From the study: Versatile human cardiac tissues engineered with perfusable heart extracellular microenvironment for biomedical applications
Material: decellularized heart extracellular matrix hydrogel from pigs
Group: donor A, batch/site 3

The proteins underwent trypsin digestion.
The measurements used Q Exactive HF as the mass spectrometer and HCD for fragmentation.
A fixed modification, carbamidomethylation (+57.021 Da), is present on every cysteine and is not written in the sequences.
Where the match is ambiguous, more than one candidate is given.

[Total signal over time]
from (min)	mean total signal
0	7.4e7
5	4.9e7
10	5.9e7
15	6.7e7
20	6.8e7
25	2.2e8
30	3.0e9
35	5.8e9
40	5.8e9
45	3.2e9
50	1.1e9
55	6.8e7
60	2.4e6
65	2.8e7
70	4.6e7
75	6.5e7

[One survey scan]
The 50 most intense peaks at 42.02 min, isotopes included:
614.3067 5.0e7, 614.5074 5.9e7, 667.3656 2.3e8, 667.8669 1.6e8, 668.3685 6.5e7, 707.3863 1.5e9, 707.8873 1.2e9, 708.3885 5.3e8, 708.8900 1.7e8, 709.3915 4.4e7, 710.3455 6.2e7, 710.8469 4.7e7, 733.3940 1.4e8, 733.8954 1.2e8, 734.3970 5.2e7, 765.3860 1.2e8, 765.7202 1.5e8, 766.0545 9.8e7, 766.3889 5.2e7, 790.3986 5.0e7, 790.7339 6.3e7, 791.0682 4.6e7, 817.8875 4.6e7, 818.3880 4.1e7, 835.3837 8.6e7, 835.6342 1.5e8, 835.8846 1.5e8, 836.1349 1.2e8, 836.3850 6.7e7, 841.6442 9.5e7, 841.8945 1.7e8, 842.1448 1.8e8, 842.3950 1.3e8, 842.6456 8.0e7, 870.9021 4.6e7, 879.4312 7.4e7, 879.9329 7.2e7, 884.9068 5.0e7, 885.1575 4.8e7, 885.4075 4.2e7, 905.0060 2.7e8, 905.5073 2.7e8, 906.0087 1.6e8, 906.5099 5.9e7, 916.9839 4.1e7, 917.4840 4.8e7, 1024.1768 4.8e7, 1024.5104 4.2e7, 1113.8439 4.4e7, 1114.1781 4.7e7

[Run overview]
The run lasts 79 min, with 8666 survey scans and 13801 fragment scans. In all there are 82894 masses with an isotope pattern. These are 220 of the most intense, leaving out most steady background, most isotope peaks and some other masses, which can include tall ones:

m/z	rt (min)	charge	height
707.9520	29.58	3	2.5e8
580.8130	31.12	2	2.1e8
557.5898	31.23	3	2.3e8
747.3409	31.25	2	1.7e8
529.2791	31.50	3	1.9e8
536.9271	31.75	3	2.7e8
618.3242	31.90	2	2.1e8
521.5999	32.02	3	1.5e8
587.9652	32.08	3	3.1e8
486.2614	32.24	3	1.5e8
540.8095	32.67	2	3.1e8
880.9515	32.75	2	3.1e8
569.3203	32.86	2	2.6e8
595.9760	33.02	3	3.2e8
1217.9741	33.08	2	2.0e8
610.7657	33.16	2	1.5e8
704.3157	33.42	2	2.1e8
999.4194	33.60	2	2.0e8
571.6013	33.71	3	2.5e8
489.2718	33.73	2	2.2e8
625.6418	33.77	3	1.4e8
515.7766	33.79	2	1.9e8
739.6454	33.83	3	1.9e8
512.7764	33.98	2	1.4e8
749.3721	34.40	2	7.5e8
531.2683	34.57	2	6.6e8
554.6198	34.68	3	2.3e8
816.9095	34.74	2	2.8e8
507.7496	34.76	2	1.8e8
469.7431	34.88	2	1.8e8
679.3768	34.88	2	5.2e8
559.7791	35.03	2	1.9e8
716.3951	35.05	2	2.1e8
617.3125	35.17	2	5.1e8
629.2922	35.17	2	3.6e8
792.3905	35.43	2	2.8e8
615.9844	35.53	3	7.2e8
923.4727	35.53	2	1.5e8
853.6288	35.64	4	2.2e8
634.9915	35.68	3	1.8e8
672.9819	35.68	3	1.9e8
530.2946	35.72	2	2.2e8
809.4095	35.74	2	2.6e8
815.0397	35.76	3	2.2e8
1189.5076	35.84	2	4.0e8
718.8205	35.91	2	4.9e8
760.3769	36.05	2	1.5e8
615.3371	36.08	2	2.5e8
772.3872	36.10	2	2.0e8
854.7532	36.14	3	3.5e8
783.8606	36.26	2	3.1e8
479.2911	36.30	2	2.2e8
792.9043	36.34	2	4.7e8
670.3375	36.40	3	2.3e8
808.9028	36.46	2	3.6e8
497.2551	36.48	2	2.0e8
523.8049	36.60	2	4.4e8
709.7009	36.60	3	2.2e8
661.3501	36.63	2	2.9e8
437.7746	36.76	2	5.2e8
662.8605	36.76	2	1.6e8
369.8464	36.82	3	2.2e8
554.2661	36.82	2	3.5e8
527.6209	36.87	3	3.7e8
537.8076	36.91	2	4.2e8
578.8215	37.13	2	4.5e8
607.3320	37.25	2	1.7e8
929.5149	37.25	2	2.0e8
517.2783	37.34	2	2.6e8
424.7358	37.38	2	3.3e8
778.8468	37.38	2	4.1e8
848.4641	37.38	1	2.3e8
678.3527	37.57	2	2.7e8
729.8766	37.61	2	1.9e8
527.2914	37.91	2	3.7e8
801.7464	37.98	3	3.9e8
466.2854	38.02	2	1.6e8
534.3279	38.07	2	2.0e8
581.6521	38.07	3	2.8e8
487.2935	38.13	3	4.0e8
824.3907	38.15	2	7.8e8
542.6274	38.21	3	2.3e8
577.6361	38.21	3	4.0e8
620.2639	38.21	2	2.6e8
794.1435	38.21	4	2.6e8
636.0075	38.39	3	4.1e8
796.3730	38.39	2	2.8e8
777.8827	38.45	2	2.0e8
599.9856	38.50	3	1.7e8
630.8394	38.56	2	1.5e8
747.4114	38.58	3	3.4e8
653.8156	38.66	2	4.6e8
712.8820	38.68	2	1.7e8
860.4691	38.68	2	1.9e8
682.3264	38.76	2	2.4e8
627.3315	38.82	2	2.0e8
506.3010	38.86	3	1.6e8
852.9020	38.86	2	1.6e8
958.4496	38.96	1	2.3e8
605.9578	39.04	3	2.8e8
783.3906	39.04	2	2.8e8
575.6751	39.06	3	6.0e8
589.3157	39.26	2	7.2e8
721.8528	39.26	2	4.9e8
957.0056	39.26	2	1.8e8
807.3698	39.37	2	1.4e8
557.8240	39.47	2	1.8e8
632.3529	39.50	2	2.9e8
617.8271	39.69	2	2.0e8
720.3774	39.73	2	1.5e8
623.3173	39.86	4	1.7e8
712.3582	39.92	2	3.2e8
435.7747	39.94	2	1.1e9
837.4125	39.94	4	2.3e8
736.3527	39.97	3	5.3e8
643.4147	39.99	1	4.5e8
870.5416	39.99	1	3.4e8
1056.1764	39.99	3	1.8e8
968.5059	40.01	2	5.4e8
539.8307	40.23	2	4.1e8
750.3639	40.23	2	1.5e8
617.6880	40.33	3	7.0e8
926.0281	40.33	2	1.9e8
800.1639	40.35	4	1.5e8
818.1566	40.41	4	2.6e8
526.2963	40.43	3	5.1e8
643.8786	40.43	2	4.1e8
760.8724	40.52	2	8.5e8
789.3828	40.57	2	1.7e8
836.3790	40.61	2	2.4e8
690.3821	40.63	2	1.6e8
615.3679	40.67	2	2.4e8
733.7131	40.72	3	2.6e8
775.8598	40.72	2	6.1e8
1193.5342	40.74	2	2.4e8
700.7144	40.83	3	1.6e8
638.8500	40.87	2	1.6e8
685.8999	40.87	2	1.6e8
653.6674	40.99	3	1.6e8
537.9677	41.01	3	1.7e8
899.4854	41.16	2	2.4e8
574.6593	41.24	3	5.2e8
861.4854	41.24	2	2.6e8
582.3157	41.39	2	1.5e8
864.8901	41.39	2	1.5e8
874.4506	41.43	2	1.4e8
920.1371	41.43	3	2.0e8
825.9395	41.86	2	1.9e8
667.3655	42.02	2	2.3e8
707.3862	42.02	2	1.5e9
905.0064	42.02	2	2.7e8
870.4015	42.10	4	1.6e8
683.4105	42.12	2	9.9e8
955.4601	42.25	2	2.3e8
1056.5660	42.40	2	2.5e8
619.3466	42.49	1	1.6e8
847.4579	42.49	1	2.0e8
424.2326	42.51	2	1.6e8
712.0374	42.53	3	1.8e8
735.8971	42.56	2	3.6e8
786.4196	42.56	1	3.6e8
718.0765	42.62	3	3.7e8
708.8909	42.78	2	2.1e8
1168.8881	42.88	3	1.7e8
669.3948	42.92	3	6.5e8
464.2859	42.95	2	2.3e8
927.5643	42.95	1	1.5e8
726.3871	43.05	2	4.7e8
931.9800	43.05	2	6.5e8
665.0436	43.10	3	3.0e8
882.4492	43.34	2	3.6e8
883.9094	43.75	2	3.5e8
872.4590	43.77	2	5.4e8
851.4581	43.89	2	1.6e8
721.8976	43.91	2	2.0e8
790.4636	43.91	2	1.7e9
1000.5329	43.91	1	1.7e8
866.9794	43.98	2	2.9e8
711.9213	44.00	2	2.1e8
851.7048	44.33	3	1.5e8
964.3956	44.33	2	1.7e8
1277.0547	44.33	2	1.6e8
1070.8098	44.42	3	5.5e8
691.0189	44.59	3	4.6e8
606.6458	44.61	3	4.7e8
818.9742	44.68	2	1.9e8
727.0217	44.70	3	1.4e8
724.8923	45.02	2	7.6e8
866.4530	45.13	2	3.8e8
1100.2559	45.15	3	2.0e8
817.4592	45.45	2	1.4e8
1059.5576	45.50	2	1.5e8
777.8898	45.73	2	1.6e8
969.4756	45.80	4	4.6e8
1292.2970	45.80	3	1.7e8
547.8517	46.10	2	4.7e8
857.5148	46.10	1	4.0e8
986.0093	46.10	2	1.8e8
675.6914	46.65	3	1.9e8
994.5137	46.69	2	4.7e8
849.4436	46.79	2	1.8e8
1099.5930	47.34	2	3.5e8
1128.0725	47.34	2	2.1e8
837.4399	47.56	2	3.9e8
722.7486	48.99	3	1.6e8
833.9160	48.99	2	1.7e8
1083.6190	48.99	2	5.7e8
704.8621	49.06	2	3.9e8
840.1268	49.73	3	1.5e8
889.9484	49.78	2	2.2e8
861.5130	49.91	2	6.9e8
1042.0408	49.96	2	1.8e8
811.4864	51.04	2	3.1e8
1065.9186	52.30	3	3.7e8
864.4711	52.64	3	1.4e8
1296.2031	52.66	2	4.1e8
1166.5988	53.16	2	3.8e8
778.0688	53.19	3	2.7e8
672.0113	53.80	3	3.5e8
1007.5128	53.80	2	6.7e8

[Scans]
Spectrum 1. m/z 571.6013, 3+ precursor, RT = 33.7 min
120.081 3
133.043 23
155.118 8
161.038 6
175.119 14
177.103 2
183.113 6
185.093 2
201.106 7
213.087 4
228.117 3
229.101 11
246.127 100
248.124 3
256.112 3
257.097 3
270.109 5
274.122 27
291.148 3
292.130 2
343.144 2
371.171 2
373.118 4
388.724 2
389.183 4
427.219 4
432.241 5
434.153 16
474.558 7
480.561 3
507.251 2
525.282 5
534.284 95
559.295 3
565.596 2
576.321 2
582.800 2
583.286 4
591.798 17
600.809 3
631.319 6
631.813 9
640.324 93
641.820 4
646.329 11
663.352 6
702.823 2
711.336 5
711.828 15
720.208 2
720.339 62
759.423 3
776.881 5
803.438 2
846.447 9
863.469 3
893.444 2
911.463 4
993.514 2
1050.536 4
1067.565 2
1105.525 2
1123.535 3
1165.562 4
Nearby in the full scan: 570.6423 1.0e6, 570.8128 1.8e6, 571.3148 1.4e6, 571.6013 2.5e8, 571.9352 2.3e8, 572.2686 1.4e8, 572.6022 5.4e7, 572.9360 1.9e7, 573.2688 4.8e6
Fragment ions:
  175.119 y1
  576.321 y5
  663.352 y6
  388.724 y7²⁺
  863.469 y8
  432.241 y8²⁺
  1067.565 y10
  534.284 y10²⁺
  591.798 y11²⁺
  640.324 y12²⁺
  427.219 y12³⁺
  720.339 y13²⁺
  480.561 y13³⁺
  776.881 y14²⁺
  274.122 b2
  434.153 b3
  559.295 y5-NH3
  646.329 y6-NH3
  846.447 y8-NH3
  993.514 y9-NH3
  1050.536 y10-NH3
  525.282 y10-H2O²⁺
  1165.562 y11-NH3
  583.286 y11-NH3²⁺
  631.319 y12-H2O²⁺
  631.813 y12-NH3²⁺
  711.336 y13-H2O²⁺
  711.828 y13-NH3²⁺
  256.112 b2-H2O
  133.043 a1
  246.127 a2
  565.596 precursor-H2O³⁺
  185.093 internal PD-CO
  213.087 internal PD
  270.109 internal PDG
  292.130 internal GFS
  373.118 internal CPD
  120.081 F immonium
Proposed peptides:
1. CLCPDGFSLSSTGRR: 99%
Protein: Fibrillin-1 (FBN1, Q9TV36)

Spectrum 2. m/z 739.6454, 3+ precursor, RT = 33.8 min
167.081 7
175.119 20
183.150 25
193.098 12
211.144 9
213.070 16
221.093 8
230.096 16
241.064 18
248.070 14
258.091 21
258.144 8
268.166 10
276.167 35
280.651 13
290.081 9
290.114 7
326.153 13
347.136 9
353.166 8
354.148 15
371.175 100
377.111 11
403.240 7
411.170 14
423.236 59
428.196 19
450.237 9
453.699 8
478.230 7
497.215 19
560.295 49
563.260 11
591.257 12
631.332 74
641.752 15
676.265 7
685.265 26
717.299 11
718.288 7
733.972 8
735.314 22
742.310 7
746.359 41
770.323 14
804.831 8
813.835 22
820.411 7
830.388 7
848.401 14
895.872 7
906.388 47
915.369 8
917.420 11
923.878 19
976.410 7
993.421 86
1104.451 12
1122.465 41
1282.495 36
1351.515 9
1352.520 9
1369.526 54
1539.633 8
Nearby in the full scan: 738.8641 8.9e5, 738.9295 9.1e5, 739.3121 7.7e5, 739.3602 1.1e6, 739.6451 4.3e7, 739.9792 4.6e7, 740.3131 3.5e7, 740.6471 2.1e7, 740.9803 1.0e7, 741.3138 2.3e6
Fragment ions:
  175.119 y1
  276.167 y2
  423.236 y3
  560.295 y4
  280.651 y4²⁺
  631.332 y5
  746.359 y6
  906.388 y7
  453.699 y7²⁺
  993.421 y8
  497.215 y8²⁺
  1122.465 y9
  1282.495 y10
  641.752 y10²⁺
  1369.526 y11
  685.265 y11²⁺
  1539.633 y13
  770.323 y13²⁺
  813.835 y14²⁺
  923.878 y16²⁺
  258.091 b2
  371.175 b3
  428.196 b4
  591.257 b5
  735.314 b7
  848.401 b8
  1104.451 y9-H2O
  1351.515 y11-H2O
  676.265 y11-H2O²⁺
  804.831 y14-H2O²⁺
  915.369 y16-NH3²⁺
  353.166 b3-H2O
  717.299 b7-H2O
  830.388 b8-H2O
  917.420 b9-H2O
  230.096 a2
  733.972 precursor-NH3³⁺
  183.150 internal PI-CO
  193.098 internal GY-CO
  211.144 internal PI
  221.093 internal GY
  248.070 internal SC
  258.144 internal SGL
  268.166 internal PIG
  290.081 internal CE
  377.111 internal SCE
  1352.520 y11-H2O+i
Proposed peptides:
1. CPIGYSGLSCESCDAHFTR: 99%
Protein: Basement membrane-specific heparan sulfate proteoglycan core protein (A0A481BCW8)

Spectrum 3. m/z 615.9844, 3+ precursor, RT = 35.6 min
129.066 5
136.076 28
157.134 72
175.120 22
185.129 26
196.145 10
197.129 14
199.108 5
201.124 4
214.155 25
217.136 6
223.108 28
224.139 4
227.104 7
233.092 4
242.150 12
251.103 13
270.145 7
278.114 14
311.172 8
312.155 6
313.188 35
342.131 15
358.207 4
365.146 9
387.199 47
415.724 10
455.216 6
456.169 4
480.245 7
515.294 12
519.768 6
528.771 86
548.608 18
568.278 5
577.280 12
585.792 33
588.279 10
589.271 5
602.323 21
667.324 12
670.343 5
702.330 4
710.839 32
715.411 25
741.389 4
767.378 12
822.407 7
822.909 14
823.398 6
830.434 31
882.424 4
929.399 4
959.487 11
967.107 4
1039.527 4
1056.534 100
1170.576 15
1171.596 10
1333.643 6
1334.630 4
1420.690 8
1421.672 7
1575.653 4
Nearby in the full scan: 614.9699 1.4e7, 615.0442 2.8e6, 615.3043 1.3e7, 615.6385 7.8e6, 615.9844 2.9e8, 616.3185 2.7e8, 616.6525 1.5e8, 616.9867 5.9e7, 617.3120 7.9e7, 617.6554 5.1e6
Fragment ions:
  175.120 y1
  387.199 y3
  515.294 y4
  602.323 y5
  715.411 y6
  358.207 y6²⁺
  830.434 y7
  415.724 y7²⁺
  959.487 y8
  480.245 y8²⁺
  1056.534 y9
  528.771 y9²⁺
  1170.576 y10
  585.792 y10²⁺
  1333.643 y11
  667.324 y11²⁺
  710.839 y12²⁺
  767.378 y13²⁺
  185.129 b2
  313.188 b3
  519.768 y9-H2O²⁺
  577.280 y10-NH3²⁺
  702.330 y12-NH3²⁺
  822.407 y14-H2O²⁺
  157.134 a2
  199.108 internal PE-CO
  201.124 internal IS
  214.155 internal IQ-CO
  223.108 internal SY-CO
  227.104 internal PE
  233.092 internal SY-H2O
  242.150 internal IQ
  251.103 internal SY
  278.114 internal YN
  342.131 internal PED
  365.146 internal SYN
  455.216 internal PEDL
  670.343 internal PEDLSK
  136.076 Y immonium
  822.909 y14-H2O²⁺+i
Proposed peptides:
1. AIQISYNPEDLSKPDR: 99%
Protein: Fibrinogen gamma chain (FGG, A0A8D1JIK3)

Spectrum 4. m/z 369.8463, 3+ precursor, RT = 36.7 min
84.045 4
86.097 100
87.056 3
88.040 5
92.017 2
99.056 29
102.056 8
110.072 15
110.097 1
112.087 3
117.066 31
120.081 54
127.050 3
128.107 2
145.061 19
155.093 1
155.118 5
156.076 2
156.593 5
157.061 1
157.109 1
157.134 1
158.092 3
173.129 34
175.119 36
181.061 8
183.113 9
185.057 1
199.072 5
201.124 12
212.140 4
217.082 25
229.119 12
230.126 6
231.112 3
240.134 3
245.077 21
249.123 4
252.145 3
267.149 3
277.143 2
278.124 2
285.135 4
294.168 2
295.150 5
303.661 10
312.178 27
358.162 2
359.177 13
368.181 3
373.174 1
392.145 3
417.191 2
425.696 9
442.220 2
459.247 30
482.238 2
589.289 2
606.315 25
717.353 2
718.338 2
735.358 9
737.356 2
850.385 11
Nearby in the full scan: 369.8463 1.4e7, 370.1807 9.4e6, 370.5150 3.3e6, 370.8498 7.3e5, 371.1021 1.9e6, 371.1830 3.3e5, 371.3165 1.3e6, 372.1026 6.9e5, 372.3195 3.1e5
Fragment ions:
  175.119 y1
  312.178 y2
  156.593 y2²⁺
  459.247 y3
  230.126 y3²⁺
  606.315 y4
  303.661 y4²⁺
  735.358 y5
  368.181 y5²⁺
  850.385 y6
  425.696 y6²⁺
  482.238 y7²⁺
  145.061 b2
  373.174 b4
  157.109 y1-H2O
  158.092 y1-NH3
  294.168 y2-H2O
  295.150 y2-NH3
  442.220 y3-NH3
  589.289 y4-NH3
  717.353 y5-H2O
  718.338 y5-NH3
  359.177 y5-H2O²⁺
  127.050 b2-H2O
  240.134 b3-H2O
  117.066 a2
  173.129 internal SL-CO
  183.113 internal SL-H2O
  201.124 internal SL
  217.082 internal DE-CO
  229.119 internal LD
  245.077 internal DE
  285.135 internal FH
  358.162 internal LDE
  392.145 internal DEF
  84.045 E-H2O immonium
  86.097 L/I immonium
  88.040 D immonium
  102.056 E immonium
  110.072 H immonium
  112.087 R-NH3 immonium
  120.081 F immonium
Proposed peptides:
1. GSLDEFFHR: 99%
Protein: Fibrinogen alpha chain (A0A8D1JIP8)

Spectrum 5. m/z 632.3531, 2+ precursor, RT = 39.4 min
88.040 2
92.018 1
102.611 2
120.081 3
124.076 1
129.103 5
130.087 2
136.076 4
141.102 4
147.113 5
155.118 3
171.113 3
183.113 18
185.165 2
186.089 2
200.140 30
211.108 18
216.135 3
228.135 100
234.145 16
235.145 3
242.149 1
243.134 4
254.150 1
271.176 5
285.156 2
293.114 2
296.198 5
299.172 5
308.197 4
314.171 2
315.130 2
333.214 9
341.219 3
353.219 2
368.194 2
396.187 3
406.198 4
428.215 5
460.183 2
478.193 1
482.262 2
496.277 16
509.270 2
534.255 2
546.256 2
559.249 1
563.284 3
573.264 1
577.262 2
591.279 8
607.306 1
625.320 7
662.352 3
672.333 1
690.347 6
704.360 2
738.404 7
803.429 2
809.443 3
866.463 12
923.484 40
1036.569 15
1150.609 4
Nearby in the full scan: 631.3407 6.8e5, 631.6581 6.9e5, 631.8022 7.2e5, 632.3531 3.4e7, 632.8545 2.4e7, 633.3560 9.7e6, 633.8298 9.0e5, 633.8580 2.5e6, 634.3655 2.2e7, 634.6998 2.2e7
Fragment ions:
  147.113 y1
  234.145 y2
  333.214 y3
  496.277 y4
  625.320 y5
  738.404 y6
  809.443 y7
  866.463 y8
  923.484 y9
  1036.569 y10
  1150.609 y11
  228.135 b2
  341.219 b3
  129.103 y1-H2O
  130.087 y1-NH3
  216.135 y2-H2O
  607.306 y5-H2O
  211.108 b2-NH3
  509.270 b6-NH3
  200.140 a2
  171.113 internal IG
  186.089 internal GGA
  242.149 internal GAL
  243.134 internal LE
  285.156 internal NIG
  293.114 internal EY
  299.172 internal IGGA
  314.171 internal ALE
  406.198 internal LEY
  136.076 Y immonium
Proposed peptides:
1. INIGGALEYVSK: 99%
Protein: Collagen alpha-3(VI) chain (COL6A3, A0A8D0XST9)

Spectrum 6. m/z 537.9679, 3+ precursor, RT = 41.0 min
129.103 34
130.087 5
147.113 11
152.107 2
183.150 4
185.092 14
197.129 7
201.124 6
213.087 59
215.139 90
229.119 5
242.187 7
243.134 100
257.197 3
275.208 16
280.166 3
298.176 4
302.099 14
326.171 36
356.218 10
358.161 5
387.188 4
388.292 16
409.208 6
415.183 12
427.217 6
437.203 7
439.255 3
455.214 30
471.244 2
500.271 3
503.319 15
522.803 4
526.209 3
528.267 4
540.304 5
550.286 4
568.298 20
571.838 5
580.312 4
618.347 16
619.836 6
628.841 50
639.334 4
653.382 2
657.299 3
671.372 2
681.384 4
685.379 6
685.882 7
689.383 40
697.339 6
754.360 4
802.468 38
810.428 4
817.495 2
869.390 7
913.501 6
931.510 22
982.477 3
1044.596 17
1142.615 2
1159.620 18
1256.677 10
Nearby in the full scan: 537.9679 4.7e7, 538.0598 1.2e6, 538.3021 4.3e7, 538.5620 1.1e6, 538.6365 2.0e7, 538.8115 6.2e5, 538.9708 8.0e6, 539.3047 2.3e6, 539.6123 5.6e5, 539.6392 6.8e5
Fragment ions:
  147.113 y1
  275.208 y2
  388.292 y3
  503.319 y4
  618.347 y5
  689.383 y6
  802.468 y7
  931.510 y8
  1044.596 y9
  522.803 y9²⁺
  1159.620 y10
  580.312 y10²⁺
  1256.677 y11
  628.841 y11²⁺
  685.379 y12²⁺
  500.271 y13³⁺
  243.134 b2
  356.218 b3
  568.298 b5
  681.384 b6
  810.428 b7
  129.103 y1-H2O
  130.087 y1-NH3
  257.197 y2-H2O
  671.372 y6-H2O
  913.501 y8-H2O
  619.836 y11-H2O²⁺
  550.286 b5-H2O
  215.139 a2
  540.304 a5
  185.092 internal PD-CO
  201.124 internal DL-CO
  213.087 internal PD
  229.119 internal DL
  242.187 internal LK
  302.099 internal ADD
  326.171 internal IPD
  358.161 internal DLE
  415.183 internal LADD
  439.255 internal IPDL
  455.214 internal EIPD
  471.244 internal DLEL
  639.334 internal PDLELA
  685.882 y12²⁺+i
Proposed peptides:
1. LEIPDLELADDLKK: 99%
Protein: Titin (A0A8D0P1X1)

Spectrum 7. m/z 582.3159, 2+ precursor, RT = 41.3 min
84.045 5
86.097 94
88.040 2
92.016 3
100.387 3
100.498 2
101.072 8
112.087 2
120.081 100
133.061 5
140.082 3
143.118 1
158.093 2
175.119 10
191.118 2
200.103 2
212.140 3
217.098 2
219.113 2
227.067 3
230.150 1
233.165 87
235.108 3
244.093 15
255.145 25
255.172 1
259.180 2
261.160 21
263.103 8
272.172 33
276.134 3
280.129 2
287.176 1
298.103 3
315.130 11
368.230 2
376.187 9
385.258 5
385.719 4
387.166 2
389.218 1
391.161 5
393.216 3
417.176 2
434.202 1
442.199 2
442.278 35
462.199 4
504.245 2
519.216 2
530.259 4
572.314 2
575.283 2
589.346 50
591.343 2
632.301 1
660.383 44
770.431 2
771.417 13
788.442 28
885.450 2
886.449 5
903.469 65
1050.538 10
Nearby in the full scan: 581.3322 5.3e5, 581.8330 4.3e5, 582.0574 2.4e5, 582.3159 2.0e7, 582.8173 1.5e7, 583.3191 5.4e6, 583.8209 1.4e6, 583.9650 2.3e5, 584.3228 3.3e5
Fragment ions:
  175.119 y1
  272.172 y2
  385.258 y3
  442.278 y4
  589.346 y5
  660.383 y6
  788.442 y7
  903.469 y8
  1050.538 y9
  261.160 b2
  376.187 b3
  504.245 b4
  575.283 b5
  158.093 y1-NH3
  255.145 y2-NH3
  368.230 y3-NH3
  572.314 y5-NH3
  771.417 y7-NH3
  886.449 y8-NH3
  233.165 a2
  191.118 internal AF-CO
  200.103 internal QA
  219.113 internal AF
  235.108 internal FD-CO
  244.093 internal DQ
  263.103 internal FD
  276.134 internal AFG
  315.130 internal DQA
  389.218 internal AFGL
  391.161 internal FDQ
  462.199 internal FDQA
  84.045 Q-NH3 immonium
  86.097 L/I immonium
  88.040 D immonium
  101.072 Q immonium
  112.087 R-NH3 immonium
  120.081 F immonium
Proposed peptides:
1. LFDQAFGLPR: 99%
Protein: Heat shock protein beta-1 (HSPB1, Q5S1U1)

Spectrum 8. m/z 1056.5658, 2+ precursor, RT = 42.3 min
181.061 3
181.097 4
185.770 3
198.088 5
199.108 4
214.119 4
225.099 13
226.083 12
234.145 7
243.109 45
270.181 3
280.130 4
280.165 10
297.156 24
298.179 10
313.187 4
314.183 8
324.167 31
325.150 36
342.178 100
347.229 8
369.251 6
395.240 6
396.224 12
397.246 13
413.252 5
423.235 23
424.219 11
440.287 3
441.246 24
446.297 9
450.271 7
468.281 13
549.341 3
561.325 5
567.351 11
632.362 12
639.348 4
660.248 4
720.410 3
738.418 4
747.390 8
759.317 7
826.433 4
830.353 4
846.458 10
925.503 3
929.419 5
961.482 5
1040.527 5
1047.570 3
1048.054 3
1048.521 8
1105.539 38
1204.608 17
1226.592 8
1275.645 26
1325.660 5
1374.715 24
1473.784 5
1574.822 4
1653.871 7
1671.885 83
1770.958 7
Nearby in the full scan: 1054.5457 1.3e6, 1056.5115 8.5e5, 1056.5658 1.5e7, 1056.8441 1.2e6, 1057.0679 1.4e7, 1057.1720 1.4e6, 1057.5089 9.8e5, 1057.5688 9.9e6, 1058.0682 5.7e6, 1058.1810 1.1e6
Fragment ions:
  234.145 y2
  347.229 y3
  446.297 y4
  561.325 y5
  632.362 y6
  747.390 y7
  846.458 y8
  961.482 y9
  1048.521 y10
  1105.539 y11
  1204.608 y12
  1275.645 y13
  1374.715 y14
  1473.784 y15
  1574.822 y16
  1671.885 y17
  1770.958 y18
  243.109 b2
  342.178 b3
  441.246 b4
  639.348 b6
  738.418 b7
  1653.871 y17-H2O
  225.099 b2-H2O
  226.083 b2-NH3
  324.167 b3-H2O
  325.150 b3-NH3
  423.235 b4-H2O
  424.219 b4-NH3
  720.410 b7-H2O
  314.183 a3
  413.252 a4
  1048.054 precursor-NH3²⁺
  181.097 internal PT-H2O
  199.108 internal PT
  214.119 internal NV
  270.181 internal VVA
  280.165 internal VPT-H2O
  298.179 internal VPT
  313.187 internal NVV
  369.251 internal VVAV
  397.246 internal VVPT
  468.281 internal PTVVA
  567.351 internal PTVVAV
Proposed peptides:
1. QNVVPTVVAVGSDVDADVLSK: 99%
Protein: Collagen alpha-2(VI) chain (A0A480W6C8)

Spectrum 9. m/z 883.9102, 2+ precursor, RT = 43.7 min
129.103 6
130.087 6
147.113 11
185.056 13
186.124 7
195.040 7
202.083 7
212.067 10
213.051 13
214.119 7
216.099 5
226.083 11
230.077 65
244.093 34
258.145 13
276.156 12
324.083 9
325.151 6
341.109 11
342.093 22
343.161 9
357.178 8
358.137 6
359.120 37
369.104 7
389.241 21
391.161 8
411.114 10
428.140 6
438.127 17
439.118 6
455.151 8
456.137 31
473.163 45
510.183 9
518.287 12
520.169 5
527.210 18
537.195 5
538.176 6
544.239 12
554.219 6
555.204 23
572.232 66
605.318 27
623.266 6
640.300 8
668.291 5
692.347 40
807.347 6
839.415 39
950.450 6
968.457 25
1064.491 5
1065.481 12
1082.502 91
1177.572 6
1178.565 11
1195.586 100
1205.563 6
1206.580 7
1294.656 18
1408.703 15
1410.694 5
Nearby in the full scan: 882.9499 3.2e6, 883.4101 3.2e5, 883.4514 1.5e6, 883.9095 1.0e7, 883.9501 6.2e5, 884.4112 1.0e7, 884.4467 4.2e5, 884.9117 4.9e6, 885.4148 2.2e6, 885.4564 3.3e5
Fragment ions:
  147.113 y1
  276.156 y2
  389.241 y3
  518.287 y4
  605.318 y5
  692.347 y6
  839.415 y7
  968.457 y8
  1082.502 y9
  1195.586 y10
  1294.656 y11
  1408.703 y12
  230.077 b2
  359.120 b3
  473.163 b4
  572.232 b5
  129.103 y1-H2O
  130.087 y1-NH3
  258.145 y2-H2O
  950.450 y8-H2O
  1064.491 y9-H2O
  1065.481 y9-NH3
  1177.572 y10-H2O
  1178.565 y10-NH3
  212.067 b2-H2O
  213.051 b2-NH3
  341.109 b3-H2O
  342.093 b3-NH3
  455.151 b4-H2O
  456.137 b4-NH3
  554.219 b5-H2O
  555.204 b5-NH3
  668.291 b6-NH3
  202.083 a2
  544.239 a5
  186.124 internal NV-CO
  214.119 internal NV
  216.099 internal NE-CO
  226.083 internal NE-H2O
  244.093 internal NE
  325.151 internal ENV-H2O
  343.161 internal ENV
  357.178 internal INE
  358.137 internal NEN
  391.161 internal NEF
Proposed peptides:
1. DNENVINEFSSELEK: 99%
Protein: Fibrinogen beta chain (A0A480TMT6)

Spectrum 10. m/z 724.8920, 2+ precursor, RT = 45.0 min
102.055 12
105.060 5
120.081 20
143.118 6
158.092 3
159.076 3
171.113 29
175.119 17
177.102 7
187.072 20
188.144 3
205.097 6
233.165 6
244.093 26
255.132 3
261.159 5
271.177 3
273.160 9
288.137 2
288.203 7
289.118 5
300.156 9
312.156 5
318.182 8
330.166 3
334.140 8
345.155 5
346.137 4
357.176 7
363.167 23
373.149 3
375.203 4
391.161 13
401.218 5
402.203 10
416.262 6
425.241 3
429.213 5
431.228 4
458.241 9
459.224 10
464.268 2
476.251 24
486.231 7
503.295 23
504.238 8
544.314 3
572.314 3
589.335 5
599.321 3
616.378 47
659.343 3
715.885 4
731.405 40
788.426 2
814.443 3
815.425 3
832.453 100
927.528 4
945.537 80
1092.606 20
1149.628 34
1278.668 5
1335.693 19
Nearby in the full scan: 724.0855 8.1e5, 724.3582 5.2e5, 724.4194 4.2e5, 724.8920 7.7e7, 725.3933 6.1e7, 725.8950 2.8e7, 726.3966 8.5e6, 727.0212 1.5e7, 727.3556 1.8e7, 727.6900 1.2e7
Fragment ions:
  175.119 y1
  288.203 y2
  416.262 y3
  503.295 y4
  616.378 y5
  731.405 y6
  832.453 y7
  945.537 y8
  1092.606 y9
  1149.628 y10
  1278.668 y11
  1335.693 y12
  171.113 b2
  300.156 b3
  357.176 b4
  158.092 y1-NH3
  271.177 y2-NH3
  814.443 y7-H2O
  815.425 y7-NH3
  927.528 y8-H2O
  464.268 y8-H2O²⁺
  659.343 y12-H2O²⁺
  486.231 b5-H2O
  599.321 b6-H2O
  143.118 a2
  715.885 precursor-H2O²⁺
  159.076 internal GE-CO
  177.102 internal GF-CO
  187.072 internal GE
  205.097 internal GF
  233.165 internal FL-CO
  244.093 internal GEG
  261.159 internal FL
  312.156 internal LTD-H2O
  318.182 internal GFL
  330.166 internal LTD
  334.140 internal EGF
  391.161 internal GEGF
  102.055 E immonium
  120.081 F immonium
Proposed peptides:
1. IGEGFLTDLSQLR: 99%
Protein: Alpha-1,4 glucan phosphorylase (A0A4X1V5I1)

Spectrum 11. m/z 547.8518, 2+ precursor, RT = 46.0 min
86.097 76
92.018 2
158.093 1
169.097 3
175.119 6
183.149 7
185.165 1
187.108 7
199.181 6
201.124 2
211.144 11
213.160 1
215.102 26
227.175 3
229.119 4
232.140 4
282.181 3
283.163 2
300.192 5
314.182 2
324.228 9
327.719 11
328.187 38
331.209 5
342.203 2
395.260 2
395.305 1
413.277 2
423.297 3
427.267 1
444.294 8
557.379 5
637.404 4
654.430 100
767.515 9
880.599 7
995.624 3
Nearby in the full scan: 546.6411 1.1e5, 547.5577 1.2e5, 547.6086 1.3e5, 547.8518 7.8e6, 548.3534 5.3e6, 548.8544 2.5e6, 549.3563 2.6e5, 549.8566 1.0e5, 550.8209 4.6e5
Fragment ions:
  175.119 y1
  232.140 y2
  331.209 y3
  444.294 y4
  557.379 y5
  654.430 y6
  327.719 y6²⁺
  767.515 y7
  880.599 y8
  995.624 y9
  215.102 b2
  328.187 b3
  158.093 y1-NH3
  314.182 y3-NH3
  427.267 y4-NH3
  637.404 y6-NH3
  187.108 a2
  300.192 a3
  183.149 internal LP-CO
  185.165 internal LV-CO
  199.181 internal LL-CO
  201.124 internal DL-CO
  211.144 internal LP
  213.160 internal LV
  227.175 internal LL
  229.119 internal DL
  324.228 internal LLP
  342.203 internal DLL
  423.297 internal PLLV
  86.097 L/I immonium
Proposed peptides:
1. VDLLPLLVGR: 99%
Protein: Protein-glutamine gamma-glutamyltransferase 2 (TGM2, A0A0B8RZZ6)

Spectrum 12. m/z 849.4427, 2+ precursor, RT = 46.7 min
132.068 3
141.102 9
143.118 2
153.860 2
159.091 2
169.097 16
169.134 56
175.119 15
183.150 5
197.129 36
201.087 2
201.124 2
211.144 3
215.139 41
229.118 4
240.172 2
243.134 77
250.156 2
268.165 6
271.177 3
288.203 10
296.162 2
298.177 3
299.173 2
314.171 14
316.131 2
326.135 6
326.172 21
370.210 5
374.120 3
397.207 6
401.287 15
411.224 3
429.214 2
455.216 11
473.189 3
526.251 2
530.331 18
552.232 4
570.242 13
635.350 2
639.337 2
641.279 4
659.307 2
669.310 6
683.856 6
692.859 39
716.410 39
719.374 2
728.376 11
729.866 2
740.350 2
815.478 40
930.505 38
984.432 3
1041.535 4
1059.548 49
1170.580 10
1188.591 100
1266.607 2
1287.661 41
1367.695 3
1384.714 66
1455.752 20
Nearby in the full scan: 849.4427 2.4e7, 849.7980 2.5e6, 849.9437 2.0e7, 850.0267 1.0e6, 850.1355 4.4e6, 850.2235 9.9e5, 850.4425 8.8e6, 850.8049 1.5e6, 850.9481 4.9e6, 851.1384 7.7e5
Fragment ions:
  175.119 y1
  288.203 y2
  401.287 y3
  530.331 y4
  716.410 y5
  815.478 y6
  930.505 y7
  1059.548 y8
  1188.591 y9
  1287.661 y10
  1384.714 y11
  692.859 y11²⁺
  1455.752 y12
  728.376 y12²⁺
  243.134 b2
  314.171 b3
  411.224 b4
  639.337 b6
  271.177 y2-NH3
  1041.535 y8-H2O
  1170.580 y9-H2O
  1367.695 y11-NH3
  683.856 y11-H2O²⁺
  719.374 y12-H2O²⁺
  296.162 b3-H2O
  215.139 a2
  141.102 internal AP-CO
  169.097 internal AP
  169.134 internal PV-CO
  197.129 internal PV
  201.087 internal EA
  201.124 internal VE-CO
  229.118 internal VE
  268.165 internal APV
  316.131 internal WE
  326.172 internal PVE
  374.120 internal EED
  397.207 internal EAPV
  429.214 internal WEI
  455.216 internal PVEE
  473.189 internal VEED
  570.242 internal PVEED
  669.310 internal PVEEDV
  159.091 W immonium
Proposed peptides:
1. LEAPVEEDVWEILR: 99%
Protein: Myosin-binding protein C, cardiac-type (A0A8D0VYE9)

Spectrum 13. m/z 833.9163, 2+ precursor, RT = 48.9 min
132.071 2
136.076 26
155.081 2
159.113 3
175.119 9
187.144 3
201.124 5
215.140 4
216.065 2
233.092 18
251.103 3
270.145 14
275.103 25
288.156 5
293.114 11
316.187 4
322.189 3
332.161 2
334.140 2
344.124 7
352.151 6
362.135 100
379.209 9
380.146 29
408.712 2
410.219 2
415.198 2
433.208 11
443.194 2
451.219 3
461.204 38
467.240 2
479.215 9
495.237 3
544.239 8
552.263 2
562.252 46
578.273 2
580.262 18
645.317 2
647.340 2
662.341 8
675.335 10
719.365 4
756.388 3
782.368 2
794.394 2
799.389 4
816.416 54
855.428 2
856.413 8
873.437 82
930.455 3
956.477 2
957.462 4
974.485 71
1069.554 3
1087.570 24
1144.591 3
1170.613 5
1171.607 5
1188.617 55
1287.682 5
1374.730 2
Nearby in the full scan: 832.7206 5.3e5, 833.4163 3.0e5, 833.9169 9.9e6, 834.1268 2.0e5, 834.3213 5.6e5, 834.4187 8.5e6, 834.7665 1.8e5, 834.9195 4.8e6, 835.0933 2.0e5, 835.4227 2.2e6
Fragment ions:
  175.119 y1
  322.189 y2
  379.209 y3
  662.341 y5
  719.365 y6
  816.416 y7
  408.712 y7²⁺
  873.437 y8
  974.485 y9
  1087.570 y10
  1188.617 y11
  1287.682 y12
  1374.730 y13
  293.114 b2
  380.146 b3
  479.215 b4
  580.262 b5
  794.394 b7
  645.317 y5-NH3
  799.389 y7-NH3
  856.413 y8-NH3
  956.477 y9-H2O
  957.462 y9-NH3
  1069.554 y10-H2O
  1170.613 y11-H2O
  275.103 b2-H2O
  362.135 b3-H2O
  461.204 b4-H2O
  562.252 b5-H2O
  675.335 b6-H2O
  930.455 b9-H2O
  352.151 a3
  451.219 a4
  155.081 internal GP
  187.144 internal TL-CO
  201.124 internal VT
  215.140 internal TL
  233.092 internal YS-H2O
  251.103 internal YS
  270.145 internal SVT-H2O
  288.156 internal SVT
  316.187 internal TLT
  495.237 internal PGPWG
  136.076 Y immonium
  1171.607 y11-H2O+i
Proposed peptides:
1. [Acetyl]-SYSVTLTGPGPWGFR: 99%
Protein: LIM domain binding 3 (A0A4X1VGV3)

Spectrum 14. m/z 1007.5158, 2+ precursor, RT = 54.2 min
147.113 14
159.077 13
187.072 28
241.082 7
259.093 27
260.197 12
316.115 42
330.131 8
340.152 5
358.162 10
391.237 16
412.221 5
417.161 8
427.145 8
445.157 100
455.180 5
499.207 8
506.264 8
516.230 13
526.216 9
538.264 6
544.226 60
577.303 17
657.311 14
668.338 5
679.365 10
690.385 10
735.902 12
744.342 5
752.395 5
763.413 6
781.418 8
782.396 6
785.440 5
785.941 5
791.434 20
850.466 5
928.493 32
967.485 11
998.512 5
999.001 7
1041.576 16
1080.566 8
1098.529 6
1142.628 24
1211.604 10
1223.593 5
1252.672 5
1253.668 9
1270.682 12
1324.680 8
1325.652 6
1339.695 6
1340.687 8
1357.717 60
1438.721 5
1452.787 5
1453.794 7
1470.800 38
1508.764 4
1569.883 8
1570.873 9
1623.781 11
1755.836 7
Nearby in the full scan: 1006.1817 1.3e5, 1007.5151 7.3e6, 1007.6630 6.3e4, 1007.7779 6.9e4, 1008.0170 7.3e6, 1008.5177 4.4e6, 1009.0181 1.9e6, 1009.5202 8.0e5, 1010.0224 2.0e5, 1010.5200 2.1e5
Fragment ions:
  147.113 y1
  260.197 y2
  391.237 y3
  506.264 y4
  577.303 y5
  690.385 y6
  791.434 y7
  928.493 y8
  1041.576 y9
  1142.628 y10
  1270.682 y11
  1357.717 y12
  679.365 y12²⁺
  1470.800 y13
  735.902 y13²⁺
  1569.883 y14
  785.440 y14²⁺
  187.072 b2
  316.115 b3
  445.157 b4
  544.226 b5
  657.311 b6
  744.342 b7
  1223.593 b11
  1508.764 b14
  1623.781 b15
  1252.672 y11-H2O
  1253.668 y11-NH3
  1339.695 y12-H2O
  1340.687 y12-NH3
  1452.787 y13-H2O
  427.145 b4-H2O
  526.216 b5-H2O
  159.077 a2
  417.161 a4
  516.230 a5
  998.512 precursor-H2O²⁺
  999.001 precursor-NH3²⁺
  241.082 internal EE-H2O
  259.093 internal EE
  330.131 internal AEE
  340.152 internal EEV-H2O
  358.162 internal EEV
  785.941 y14²⁺+i
  1453.794 y13-H2O+i
  1570.873 y14+i
Proposed peptides:
1. DAEEVISQTIHTIADMIK: 99%
Protein: Collagen alpha-1(VI) chain (A0A480QX91)

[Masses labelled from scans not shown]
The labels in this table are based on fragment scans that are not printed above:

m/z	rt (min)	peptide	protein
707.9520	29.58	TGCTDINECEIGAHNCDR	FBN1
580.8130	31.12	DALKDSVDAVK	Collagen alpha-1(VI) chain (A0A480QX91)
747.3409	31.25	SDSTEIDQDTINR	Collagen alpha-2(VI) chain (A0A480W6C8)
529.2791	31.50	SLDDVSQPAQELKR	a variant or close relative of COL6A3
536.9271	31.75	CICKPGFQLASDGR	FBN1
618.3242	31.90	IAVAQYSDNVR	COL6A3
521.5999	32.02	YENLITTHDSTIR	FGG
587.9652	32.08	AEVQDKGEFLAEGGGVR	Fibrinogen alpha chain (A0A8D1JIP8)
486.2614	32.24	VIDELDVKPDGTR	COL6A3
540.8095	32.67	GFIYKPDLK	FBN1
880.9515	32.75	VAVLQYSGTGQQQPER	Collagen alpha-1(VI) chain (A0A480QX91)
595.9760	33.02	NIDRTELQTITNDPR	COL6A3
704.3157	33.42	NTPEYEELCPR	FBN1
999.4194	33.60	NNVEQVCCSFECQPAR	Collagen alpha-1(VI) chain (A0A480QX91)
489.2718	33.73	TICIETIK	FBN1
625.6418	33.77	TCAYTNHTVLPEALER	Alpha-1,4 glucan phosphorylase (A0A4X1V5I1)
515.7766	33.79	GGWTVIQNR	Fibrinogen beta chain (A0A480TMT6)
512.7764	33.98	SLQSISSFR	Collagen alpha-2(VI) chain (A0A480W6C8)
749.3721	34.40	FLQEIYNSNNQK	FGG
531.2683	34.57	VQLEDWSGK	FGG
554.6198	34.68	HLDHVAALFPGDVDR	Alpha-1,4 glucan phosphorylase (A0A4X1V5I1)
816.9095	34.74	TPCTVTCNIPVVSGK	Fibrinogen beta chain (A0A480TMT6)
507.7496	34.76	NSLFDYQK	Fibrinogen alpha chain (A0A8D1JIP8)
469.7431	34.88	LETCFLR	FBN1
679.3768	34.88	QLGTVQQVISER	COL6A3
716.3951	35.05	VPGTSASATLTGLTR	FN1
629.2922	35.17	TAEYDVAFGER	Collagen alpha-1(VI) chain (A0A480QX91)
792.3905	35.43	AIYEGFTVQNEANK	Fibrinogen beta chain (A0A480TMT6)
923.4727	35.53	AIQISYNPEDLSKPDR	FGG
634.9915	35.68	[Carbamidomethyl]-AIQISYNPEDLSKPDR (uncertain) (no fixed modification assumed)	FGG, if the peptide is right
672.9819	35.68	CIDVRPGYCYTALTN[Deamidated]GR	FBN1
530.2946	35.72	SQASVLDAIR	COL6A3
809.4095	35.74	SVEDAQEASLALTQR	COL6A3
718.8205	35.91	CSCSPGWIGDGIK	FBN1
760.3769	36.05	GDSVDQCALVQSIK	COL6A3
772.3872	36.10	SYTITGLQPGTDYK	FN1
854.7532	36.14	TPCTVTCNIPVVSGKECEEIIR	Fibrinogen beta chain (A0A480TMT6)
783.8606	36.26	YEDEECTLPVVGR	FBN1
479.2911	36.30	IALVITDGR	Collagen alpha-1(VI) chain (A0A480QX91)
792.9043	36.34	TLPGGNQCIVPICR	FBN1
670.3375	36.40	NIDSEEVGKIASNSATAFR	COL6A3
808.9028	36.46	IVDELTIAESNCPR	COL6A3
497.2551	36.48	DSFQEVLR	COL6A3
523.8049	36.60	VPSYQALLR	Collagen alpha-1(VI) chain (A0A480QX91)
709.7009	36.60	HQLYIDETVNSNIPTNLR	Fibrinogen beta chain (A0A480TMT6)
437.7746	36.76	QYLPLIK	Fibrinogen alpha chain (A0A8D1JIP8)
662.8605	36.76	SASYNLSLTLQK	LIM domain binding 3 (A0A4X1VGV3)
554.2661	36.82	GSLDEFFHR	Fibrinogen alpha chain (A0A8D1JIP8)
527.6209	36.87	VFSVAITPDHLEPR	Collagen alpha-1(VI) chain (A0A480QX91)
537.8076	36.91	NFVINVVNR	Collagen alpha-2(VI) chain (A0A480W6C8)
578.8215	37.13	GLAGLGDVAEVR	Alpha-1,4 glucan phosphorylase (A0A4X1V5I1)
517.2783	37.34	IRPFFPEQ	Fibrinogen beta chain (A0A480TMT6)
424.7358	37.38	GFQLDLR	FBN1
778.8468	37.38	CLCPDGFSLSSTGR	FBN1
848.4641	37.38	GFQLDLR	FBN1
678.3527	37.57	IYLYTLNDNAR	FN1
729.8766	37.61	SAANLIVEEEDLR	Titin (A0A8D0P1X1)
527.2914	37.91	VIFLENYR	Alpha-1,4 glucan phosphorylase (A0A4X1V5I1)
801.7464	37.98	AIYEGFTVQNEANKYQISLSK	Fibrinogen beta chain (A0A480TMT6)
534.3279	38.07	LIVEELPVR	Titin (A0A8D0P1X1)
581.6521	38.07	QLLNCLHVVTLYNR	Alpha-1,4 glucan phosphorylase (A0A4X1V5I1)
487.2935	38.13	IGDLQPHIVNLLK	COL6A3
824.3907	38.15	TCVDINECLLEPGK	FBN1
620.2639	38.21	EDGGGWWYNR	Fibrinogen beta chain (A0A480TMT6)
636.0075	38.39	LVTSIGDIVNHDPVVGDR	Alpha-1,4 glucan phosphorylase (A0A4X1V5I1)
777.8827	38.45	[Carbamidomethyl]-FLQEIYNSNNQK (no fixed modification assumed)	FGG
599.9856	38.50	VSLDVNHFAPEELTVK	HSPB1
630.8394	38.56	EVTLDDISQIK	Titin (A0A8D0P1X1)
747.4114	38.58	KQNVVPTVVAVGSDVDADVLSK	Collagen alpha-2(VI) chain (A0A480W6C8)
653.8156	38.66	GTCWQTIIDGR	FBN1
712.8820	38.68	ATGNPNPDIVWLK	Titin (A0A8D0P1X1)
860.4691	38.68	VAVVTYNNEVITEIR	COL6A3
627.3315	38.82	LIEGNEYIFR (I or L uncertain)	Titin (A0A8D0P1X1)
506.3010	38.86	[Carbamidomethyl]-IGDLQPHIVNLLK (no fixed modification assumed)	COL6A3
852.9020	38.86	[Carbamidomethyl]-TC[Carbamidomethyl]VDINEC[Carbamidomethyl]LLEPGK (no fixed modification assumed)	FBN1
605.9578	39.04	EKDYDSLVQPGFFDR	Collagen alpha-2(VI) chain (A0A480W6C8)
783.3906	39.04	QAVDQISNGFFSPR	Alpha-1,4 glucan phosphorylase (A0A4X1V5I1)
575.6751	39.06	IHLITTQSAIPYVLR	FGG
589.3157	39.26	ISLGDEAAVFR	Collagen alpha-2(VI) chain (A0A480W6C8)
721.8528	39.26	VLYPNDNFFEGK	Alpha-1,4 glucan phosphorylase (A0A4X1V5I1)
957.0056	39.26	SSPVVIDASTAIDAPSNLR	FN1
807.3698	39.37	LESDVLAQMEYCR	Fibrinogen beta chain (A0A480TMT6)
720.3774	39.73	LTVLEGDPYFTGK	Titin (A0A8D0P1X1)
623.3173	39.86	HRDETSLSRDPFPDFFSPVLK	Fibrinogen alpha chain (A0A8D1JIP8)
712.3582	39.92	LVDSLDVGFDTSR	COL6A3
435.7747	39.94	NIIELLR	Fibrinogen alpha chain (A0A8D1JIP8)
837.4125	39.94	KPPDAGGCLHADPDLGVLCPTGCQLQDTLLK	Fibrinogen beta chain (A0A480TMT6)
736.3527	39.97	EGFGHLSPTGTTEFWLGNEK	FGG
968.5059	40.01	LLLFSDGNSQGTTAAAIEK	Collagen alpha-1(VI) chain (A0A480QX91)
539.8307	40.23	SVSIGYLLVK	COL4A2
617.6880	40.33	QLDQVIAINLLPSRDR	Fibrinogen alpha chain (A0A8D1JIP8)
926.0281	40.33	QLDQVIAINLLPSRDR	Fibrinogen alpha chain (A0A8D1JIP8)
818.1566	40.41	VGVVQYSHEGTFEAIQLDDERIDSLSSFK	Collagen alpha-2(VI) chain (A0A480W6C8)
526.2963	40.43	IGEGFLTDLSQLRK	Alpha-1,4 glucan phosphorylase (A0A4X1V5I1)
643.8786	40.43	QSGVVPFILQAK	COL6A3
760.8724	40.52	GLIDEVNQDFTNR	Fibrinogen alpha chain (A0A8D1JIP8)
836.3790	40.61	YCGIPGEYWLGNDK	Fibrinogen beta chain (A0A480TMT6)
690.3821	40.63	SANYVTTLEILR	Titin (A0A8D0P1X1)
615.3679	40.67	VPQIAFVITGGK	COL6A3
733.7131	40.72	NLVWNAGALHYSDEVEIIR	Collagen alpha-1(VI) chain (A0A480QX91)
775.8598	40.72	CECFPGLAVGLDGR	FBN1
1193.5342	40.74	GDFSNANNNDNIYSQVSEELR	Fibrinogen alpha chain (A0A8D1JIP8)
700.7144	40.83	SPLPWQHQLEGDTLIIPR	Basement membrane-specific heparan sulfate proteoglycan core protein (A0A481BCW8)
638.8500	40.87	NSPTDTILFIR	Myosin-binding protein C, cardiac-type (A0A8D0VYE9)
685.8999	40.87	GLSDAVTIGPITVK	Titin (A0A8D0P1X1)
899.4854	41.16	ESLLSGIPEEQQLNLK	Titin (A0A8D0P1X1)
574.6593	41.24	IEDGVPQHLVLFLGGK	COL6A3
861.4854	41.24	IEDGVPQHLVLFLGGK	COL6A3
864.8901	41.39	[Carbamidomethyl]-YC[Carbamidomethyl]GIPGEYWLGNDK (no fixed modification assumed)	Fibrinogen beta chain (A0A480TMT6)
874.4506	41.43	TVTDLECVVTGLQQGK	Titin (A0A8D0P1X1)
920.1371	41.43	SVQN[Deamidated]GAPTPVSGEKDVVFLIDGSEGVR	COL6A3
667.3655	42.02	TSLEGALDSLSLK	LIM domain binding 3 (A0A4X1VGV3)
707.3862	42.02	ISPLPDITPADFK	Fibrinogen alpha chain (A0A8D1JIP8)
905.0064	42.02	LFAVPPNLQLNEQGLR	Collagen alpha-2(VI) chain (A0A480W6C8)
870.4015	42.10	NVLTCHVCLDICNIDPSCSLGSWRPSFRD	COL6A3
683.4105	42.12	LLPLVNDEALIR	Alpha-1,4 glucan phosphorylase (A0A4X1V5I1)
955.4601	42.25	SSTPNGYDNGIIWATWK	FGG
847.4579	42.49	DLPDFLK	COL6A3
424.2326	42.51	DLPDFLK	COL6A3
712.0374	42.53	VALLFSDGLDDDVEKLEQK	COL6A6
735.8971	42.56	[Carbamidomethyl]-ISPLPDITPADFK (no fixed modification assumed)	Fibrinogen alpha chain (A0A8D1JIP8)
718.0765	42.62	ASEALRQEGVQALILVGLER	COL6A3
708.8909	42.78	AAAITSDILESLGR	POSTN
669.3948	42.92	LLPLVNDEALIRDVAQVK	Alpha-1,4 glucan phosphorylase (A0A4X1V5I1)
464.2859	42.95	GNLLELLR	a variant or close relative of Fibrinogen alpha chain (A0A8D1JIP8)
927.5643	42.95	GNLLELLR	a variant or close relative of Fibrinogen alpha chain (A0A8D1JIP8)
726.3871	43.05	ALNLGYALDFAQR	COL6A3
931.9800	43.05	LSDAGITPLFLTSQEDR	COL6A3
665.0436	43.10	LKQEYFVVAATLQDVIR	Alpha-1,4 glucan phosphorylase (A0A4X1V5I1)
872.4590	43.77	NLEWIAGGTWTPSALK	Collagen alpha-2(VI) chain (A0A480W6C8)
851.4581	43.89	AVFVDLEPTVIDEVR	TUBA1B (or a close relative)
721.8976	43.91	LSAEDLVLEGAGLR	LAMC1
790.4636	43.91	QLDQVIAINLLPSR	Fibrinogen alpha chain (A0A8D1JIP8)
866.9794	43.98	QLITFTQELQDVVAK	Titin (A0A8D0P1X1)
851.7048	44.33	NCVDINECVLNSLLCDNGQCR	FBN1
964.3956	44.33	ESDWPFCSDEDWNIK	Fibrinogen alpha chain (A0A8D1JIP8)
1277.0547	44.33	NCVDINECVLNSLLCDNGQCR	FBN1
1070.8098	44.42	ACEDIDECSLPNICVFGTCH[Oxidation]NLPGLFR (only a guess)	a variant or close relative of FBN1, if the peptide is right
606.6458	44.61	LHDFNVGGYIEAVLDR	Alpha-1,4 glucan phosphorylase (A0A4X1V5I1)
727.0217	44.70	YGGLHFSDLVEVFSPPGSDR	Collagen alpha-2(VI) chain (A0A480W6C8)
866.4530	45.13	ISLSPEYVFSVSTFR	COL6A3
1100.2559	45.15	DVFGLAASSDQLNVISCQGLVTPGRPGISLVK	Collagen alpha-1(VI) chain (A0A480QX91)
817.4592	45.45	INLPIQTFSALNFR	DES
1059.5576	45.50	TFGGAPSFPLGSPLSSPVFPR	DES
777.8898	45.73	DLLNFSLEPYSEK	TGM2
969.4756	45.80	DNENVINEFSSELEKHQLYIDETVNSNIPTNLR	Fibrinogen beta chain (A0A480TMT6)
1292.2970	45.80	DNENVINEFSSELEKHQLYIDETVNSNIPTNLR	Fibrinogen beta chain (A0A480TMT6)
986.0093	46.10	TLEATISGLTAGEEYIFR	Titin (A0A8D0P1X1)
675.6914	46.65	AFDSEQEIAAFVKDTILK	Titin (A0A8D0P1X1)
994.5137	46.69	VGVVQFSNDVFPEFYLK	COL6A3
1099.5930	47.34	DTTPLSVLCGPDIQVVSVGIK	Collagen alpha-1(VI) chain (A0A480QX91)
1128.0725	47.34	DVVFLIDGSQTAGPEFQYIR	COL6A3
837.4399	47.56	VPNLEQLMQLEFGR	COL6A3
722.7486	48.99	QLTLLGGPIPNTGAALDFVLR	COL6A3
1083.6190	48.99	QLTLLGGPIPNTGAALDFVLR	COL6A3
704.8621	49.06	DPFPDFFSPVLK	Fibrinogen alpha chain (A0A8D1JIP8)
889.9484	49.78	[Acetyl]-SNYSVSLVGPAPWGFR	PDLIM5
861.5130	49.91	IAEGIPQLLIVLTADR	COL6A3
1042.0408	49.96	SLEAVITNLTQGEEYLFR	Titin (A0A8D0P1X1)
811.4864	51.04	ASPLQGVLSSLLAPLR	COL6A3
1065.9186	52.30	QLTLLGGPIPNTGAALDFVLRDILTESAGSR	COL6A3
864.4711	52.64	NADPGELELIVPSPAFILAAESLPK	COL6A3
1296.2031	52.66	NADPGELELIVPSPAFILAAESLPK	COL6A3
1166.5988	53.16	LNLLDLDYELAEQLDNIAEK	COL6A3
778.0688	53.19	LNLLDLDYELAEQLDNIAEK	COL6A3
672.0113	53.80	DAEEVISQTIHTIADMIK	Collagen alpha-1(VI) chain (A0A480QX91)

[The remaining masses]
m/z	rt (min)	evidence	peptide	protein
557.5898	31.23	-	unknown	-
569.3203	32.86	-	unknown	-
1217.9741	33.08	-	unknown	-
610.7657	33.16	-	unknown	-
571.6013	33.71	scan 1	CLCPDGFSLSSTGRR	FBN1
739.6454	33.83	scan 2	CPIGYSGLSCESCDAHFTR	Basement membrane-specific heparan sulfate proteoglycan core protein (A0A481BCW8)
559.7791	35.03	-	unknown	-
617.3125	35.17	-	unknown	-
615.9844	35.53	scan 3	AIQISYNPEDLSKPDR	FGG
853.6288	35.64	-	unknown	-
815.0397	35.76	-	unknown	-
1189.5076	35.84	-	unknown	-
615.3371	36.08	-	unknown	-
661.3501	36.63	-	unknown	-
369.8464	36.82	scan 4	GSLDEFFHR	Fibrinogen alpha chain (A0A8D1JIP8)
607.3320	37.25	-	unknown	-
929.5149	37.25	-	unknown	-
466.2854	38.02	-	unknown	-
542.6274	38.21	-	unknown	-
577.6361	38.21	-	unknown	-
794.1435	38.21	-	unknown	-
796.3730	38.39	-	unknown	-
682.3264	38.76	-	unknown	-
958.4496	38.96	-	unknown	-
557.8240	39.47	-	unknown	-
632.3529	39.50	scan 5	INIGGALEYVSK	COL6A3
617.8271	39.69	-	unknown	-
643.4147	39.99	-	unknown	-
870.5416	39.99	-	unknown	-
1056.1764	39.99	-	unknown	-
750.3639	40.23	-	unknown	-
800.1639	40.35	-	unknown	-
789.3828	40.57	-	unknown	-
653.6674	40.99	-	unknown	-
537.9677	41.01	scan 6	LEIPDLELADDLKK	Titin (A0A8D0P1X1)
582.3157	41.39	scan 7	LFDQAFGLPR	HSPB1
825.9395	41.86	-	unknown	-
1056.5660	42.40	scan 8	QNVVPTVVAVGSDVDADVLSK	Collagen alpha-2(VI) chain (A0A480W6C8)
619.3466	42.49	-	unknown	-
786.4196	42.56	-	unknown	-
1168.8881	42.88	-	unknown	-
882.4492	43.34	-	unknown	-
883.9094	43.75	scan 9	DNENVINEFSSELEK	Fibrinogen beta chain (A0A480TMT6)
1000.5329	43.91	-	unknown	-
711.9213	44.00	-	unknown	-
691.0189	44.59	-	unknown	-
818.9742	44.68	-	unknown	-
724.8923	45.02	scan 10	IGEGFLTDLSQLR	Alpha-1,4 glucan phosphorylase (A0A4X1V5I1)
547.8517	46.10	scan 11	VDLLPLLVGR	TGM2
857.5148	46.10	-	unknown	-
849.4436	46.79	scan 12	LEAPVEEDVWEILR	Myosin-binding protein C, cardiac-type (A0A8D0VYE9)
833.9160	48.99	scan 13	[Acetyl]-SYSVTLTGPGPWGFR	LIM domain binding 3 (A0A4X1VGV3)
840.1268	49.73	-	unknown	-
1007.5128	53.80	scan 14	DAEEVISQTIHTIADMIK	Collagen alpha-1(VI) chain (A0A480QX91)

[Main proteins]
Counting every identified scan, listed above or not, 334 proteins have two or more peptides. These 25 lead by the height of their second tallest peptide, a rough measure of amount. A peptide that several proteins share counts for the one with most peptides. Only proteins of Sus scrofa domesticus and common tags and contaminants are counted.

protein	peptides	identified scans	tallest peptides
Fibrinogen alpha chain (A0A8D1JIP8)	48	178	1.7e9 1.5e9 1.1e9
Alpha-1,4 glucan phosphorylase (A0A4X1V5I1)	76	287	9.9e8 7.6e8 6.5e8
Fibrinogen gamma chain (FGG, A0A8D1JIK3)	25	110	7.5e8 7.2e8 6.6e8
Collagen alpha-3(VI) chain (COL6A3, A0A8D0XST9)	166	685	7.5e8 6.9e8 6.5e8
Fibrillin-1 (FBN1, Q9TV36)	100	327	7.8e8 6.1e8 5.5e8
Collagen alpha-2(VI) chain (A0A480W6C8)	29	117	7.2e8 5.6e8 5.4e8
Collagen alpha-1(VI) chain (A0A480QX91)	41	296	6.7e8 5.4e8 4.4e8
Fibrinogen beta chain (A0A480TMT6)	45	156	4.6e8 3.9e8 3.5e8
Titin (A0A8D0P1X1)	902	1426	2.9e8 2.4e8 2.0e8
Fibronectin (FN1, A0A8D1VDG8)	66	165	2.7e8 2.1e8 2.0e8
LIM domain binding 3 (A0A4X1VGV3)	22	58	2.3e8 1.7e8 1.6e8
Basement membrane-specific heparan sulfate proteoglycan core protein (A0A481BCW8)	132	341	1.9e8 1.6e8 1.4e8
Myosin-binding protein C, cardiac-type (A0A8D0VYE9)	48	74	1.8e8 1.6e8 1.0e8
Protein-glutamine gamma-glutamyltransferase 2 (TGM2, A0A0B8RZZ6)	36	61	4.7e8 1.6e8 1.3e8
Heat shock protein beta-1 (HSPB1, Q5S1U1)	10	21	1.7e8 1.5e8 8.1e7
Laminin subunit gamma-1 (LAMC1, A0A8D0REQ7)	57	94	2.0e8 1.4e8 9.2e7
Desmin (DES, P02540)	25	55	1.5e8 1.4e8 1.1e8
Collagen type IV alpha 2 chain (COL4A2, A0A8D1VPA3)	23	45	4.1e8 1.4e8 8.3e7
Myosin-7 (MYH7, P79293)	65	115	1.4e8 1.2e8 1.1e8
Lumican (LUM, A0A8D1H059)	10	27	1.3e8 1.1e8 5.9e7
Actin, alpha skeletal muscle (ACTA1, P68137)	15	22	1.7e8 1.1e8 6.4e7
Nidogen-1 (A0A8D0Z7S0)	23	40	9.2e7 8.9e7 6.5e7
Troponin T, cardiac muscle (Tnnt2, H8WGD3)	10	18	9.4e7 8.6e7 8.4e7
Periostin (POSTN, A0A8D1DPX1)	18	31	2.1e8 8.3e7 4.3e7
Sorbin and SH3 domain containing 2 (A0A8D1EKN5)	25	49	1.1e8 7.9e7 7.1e7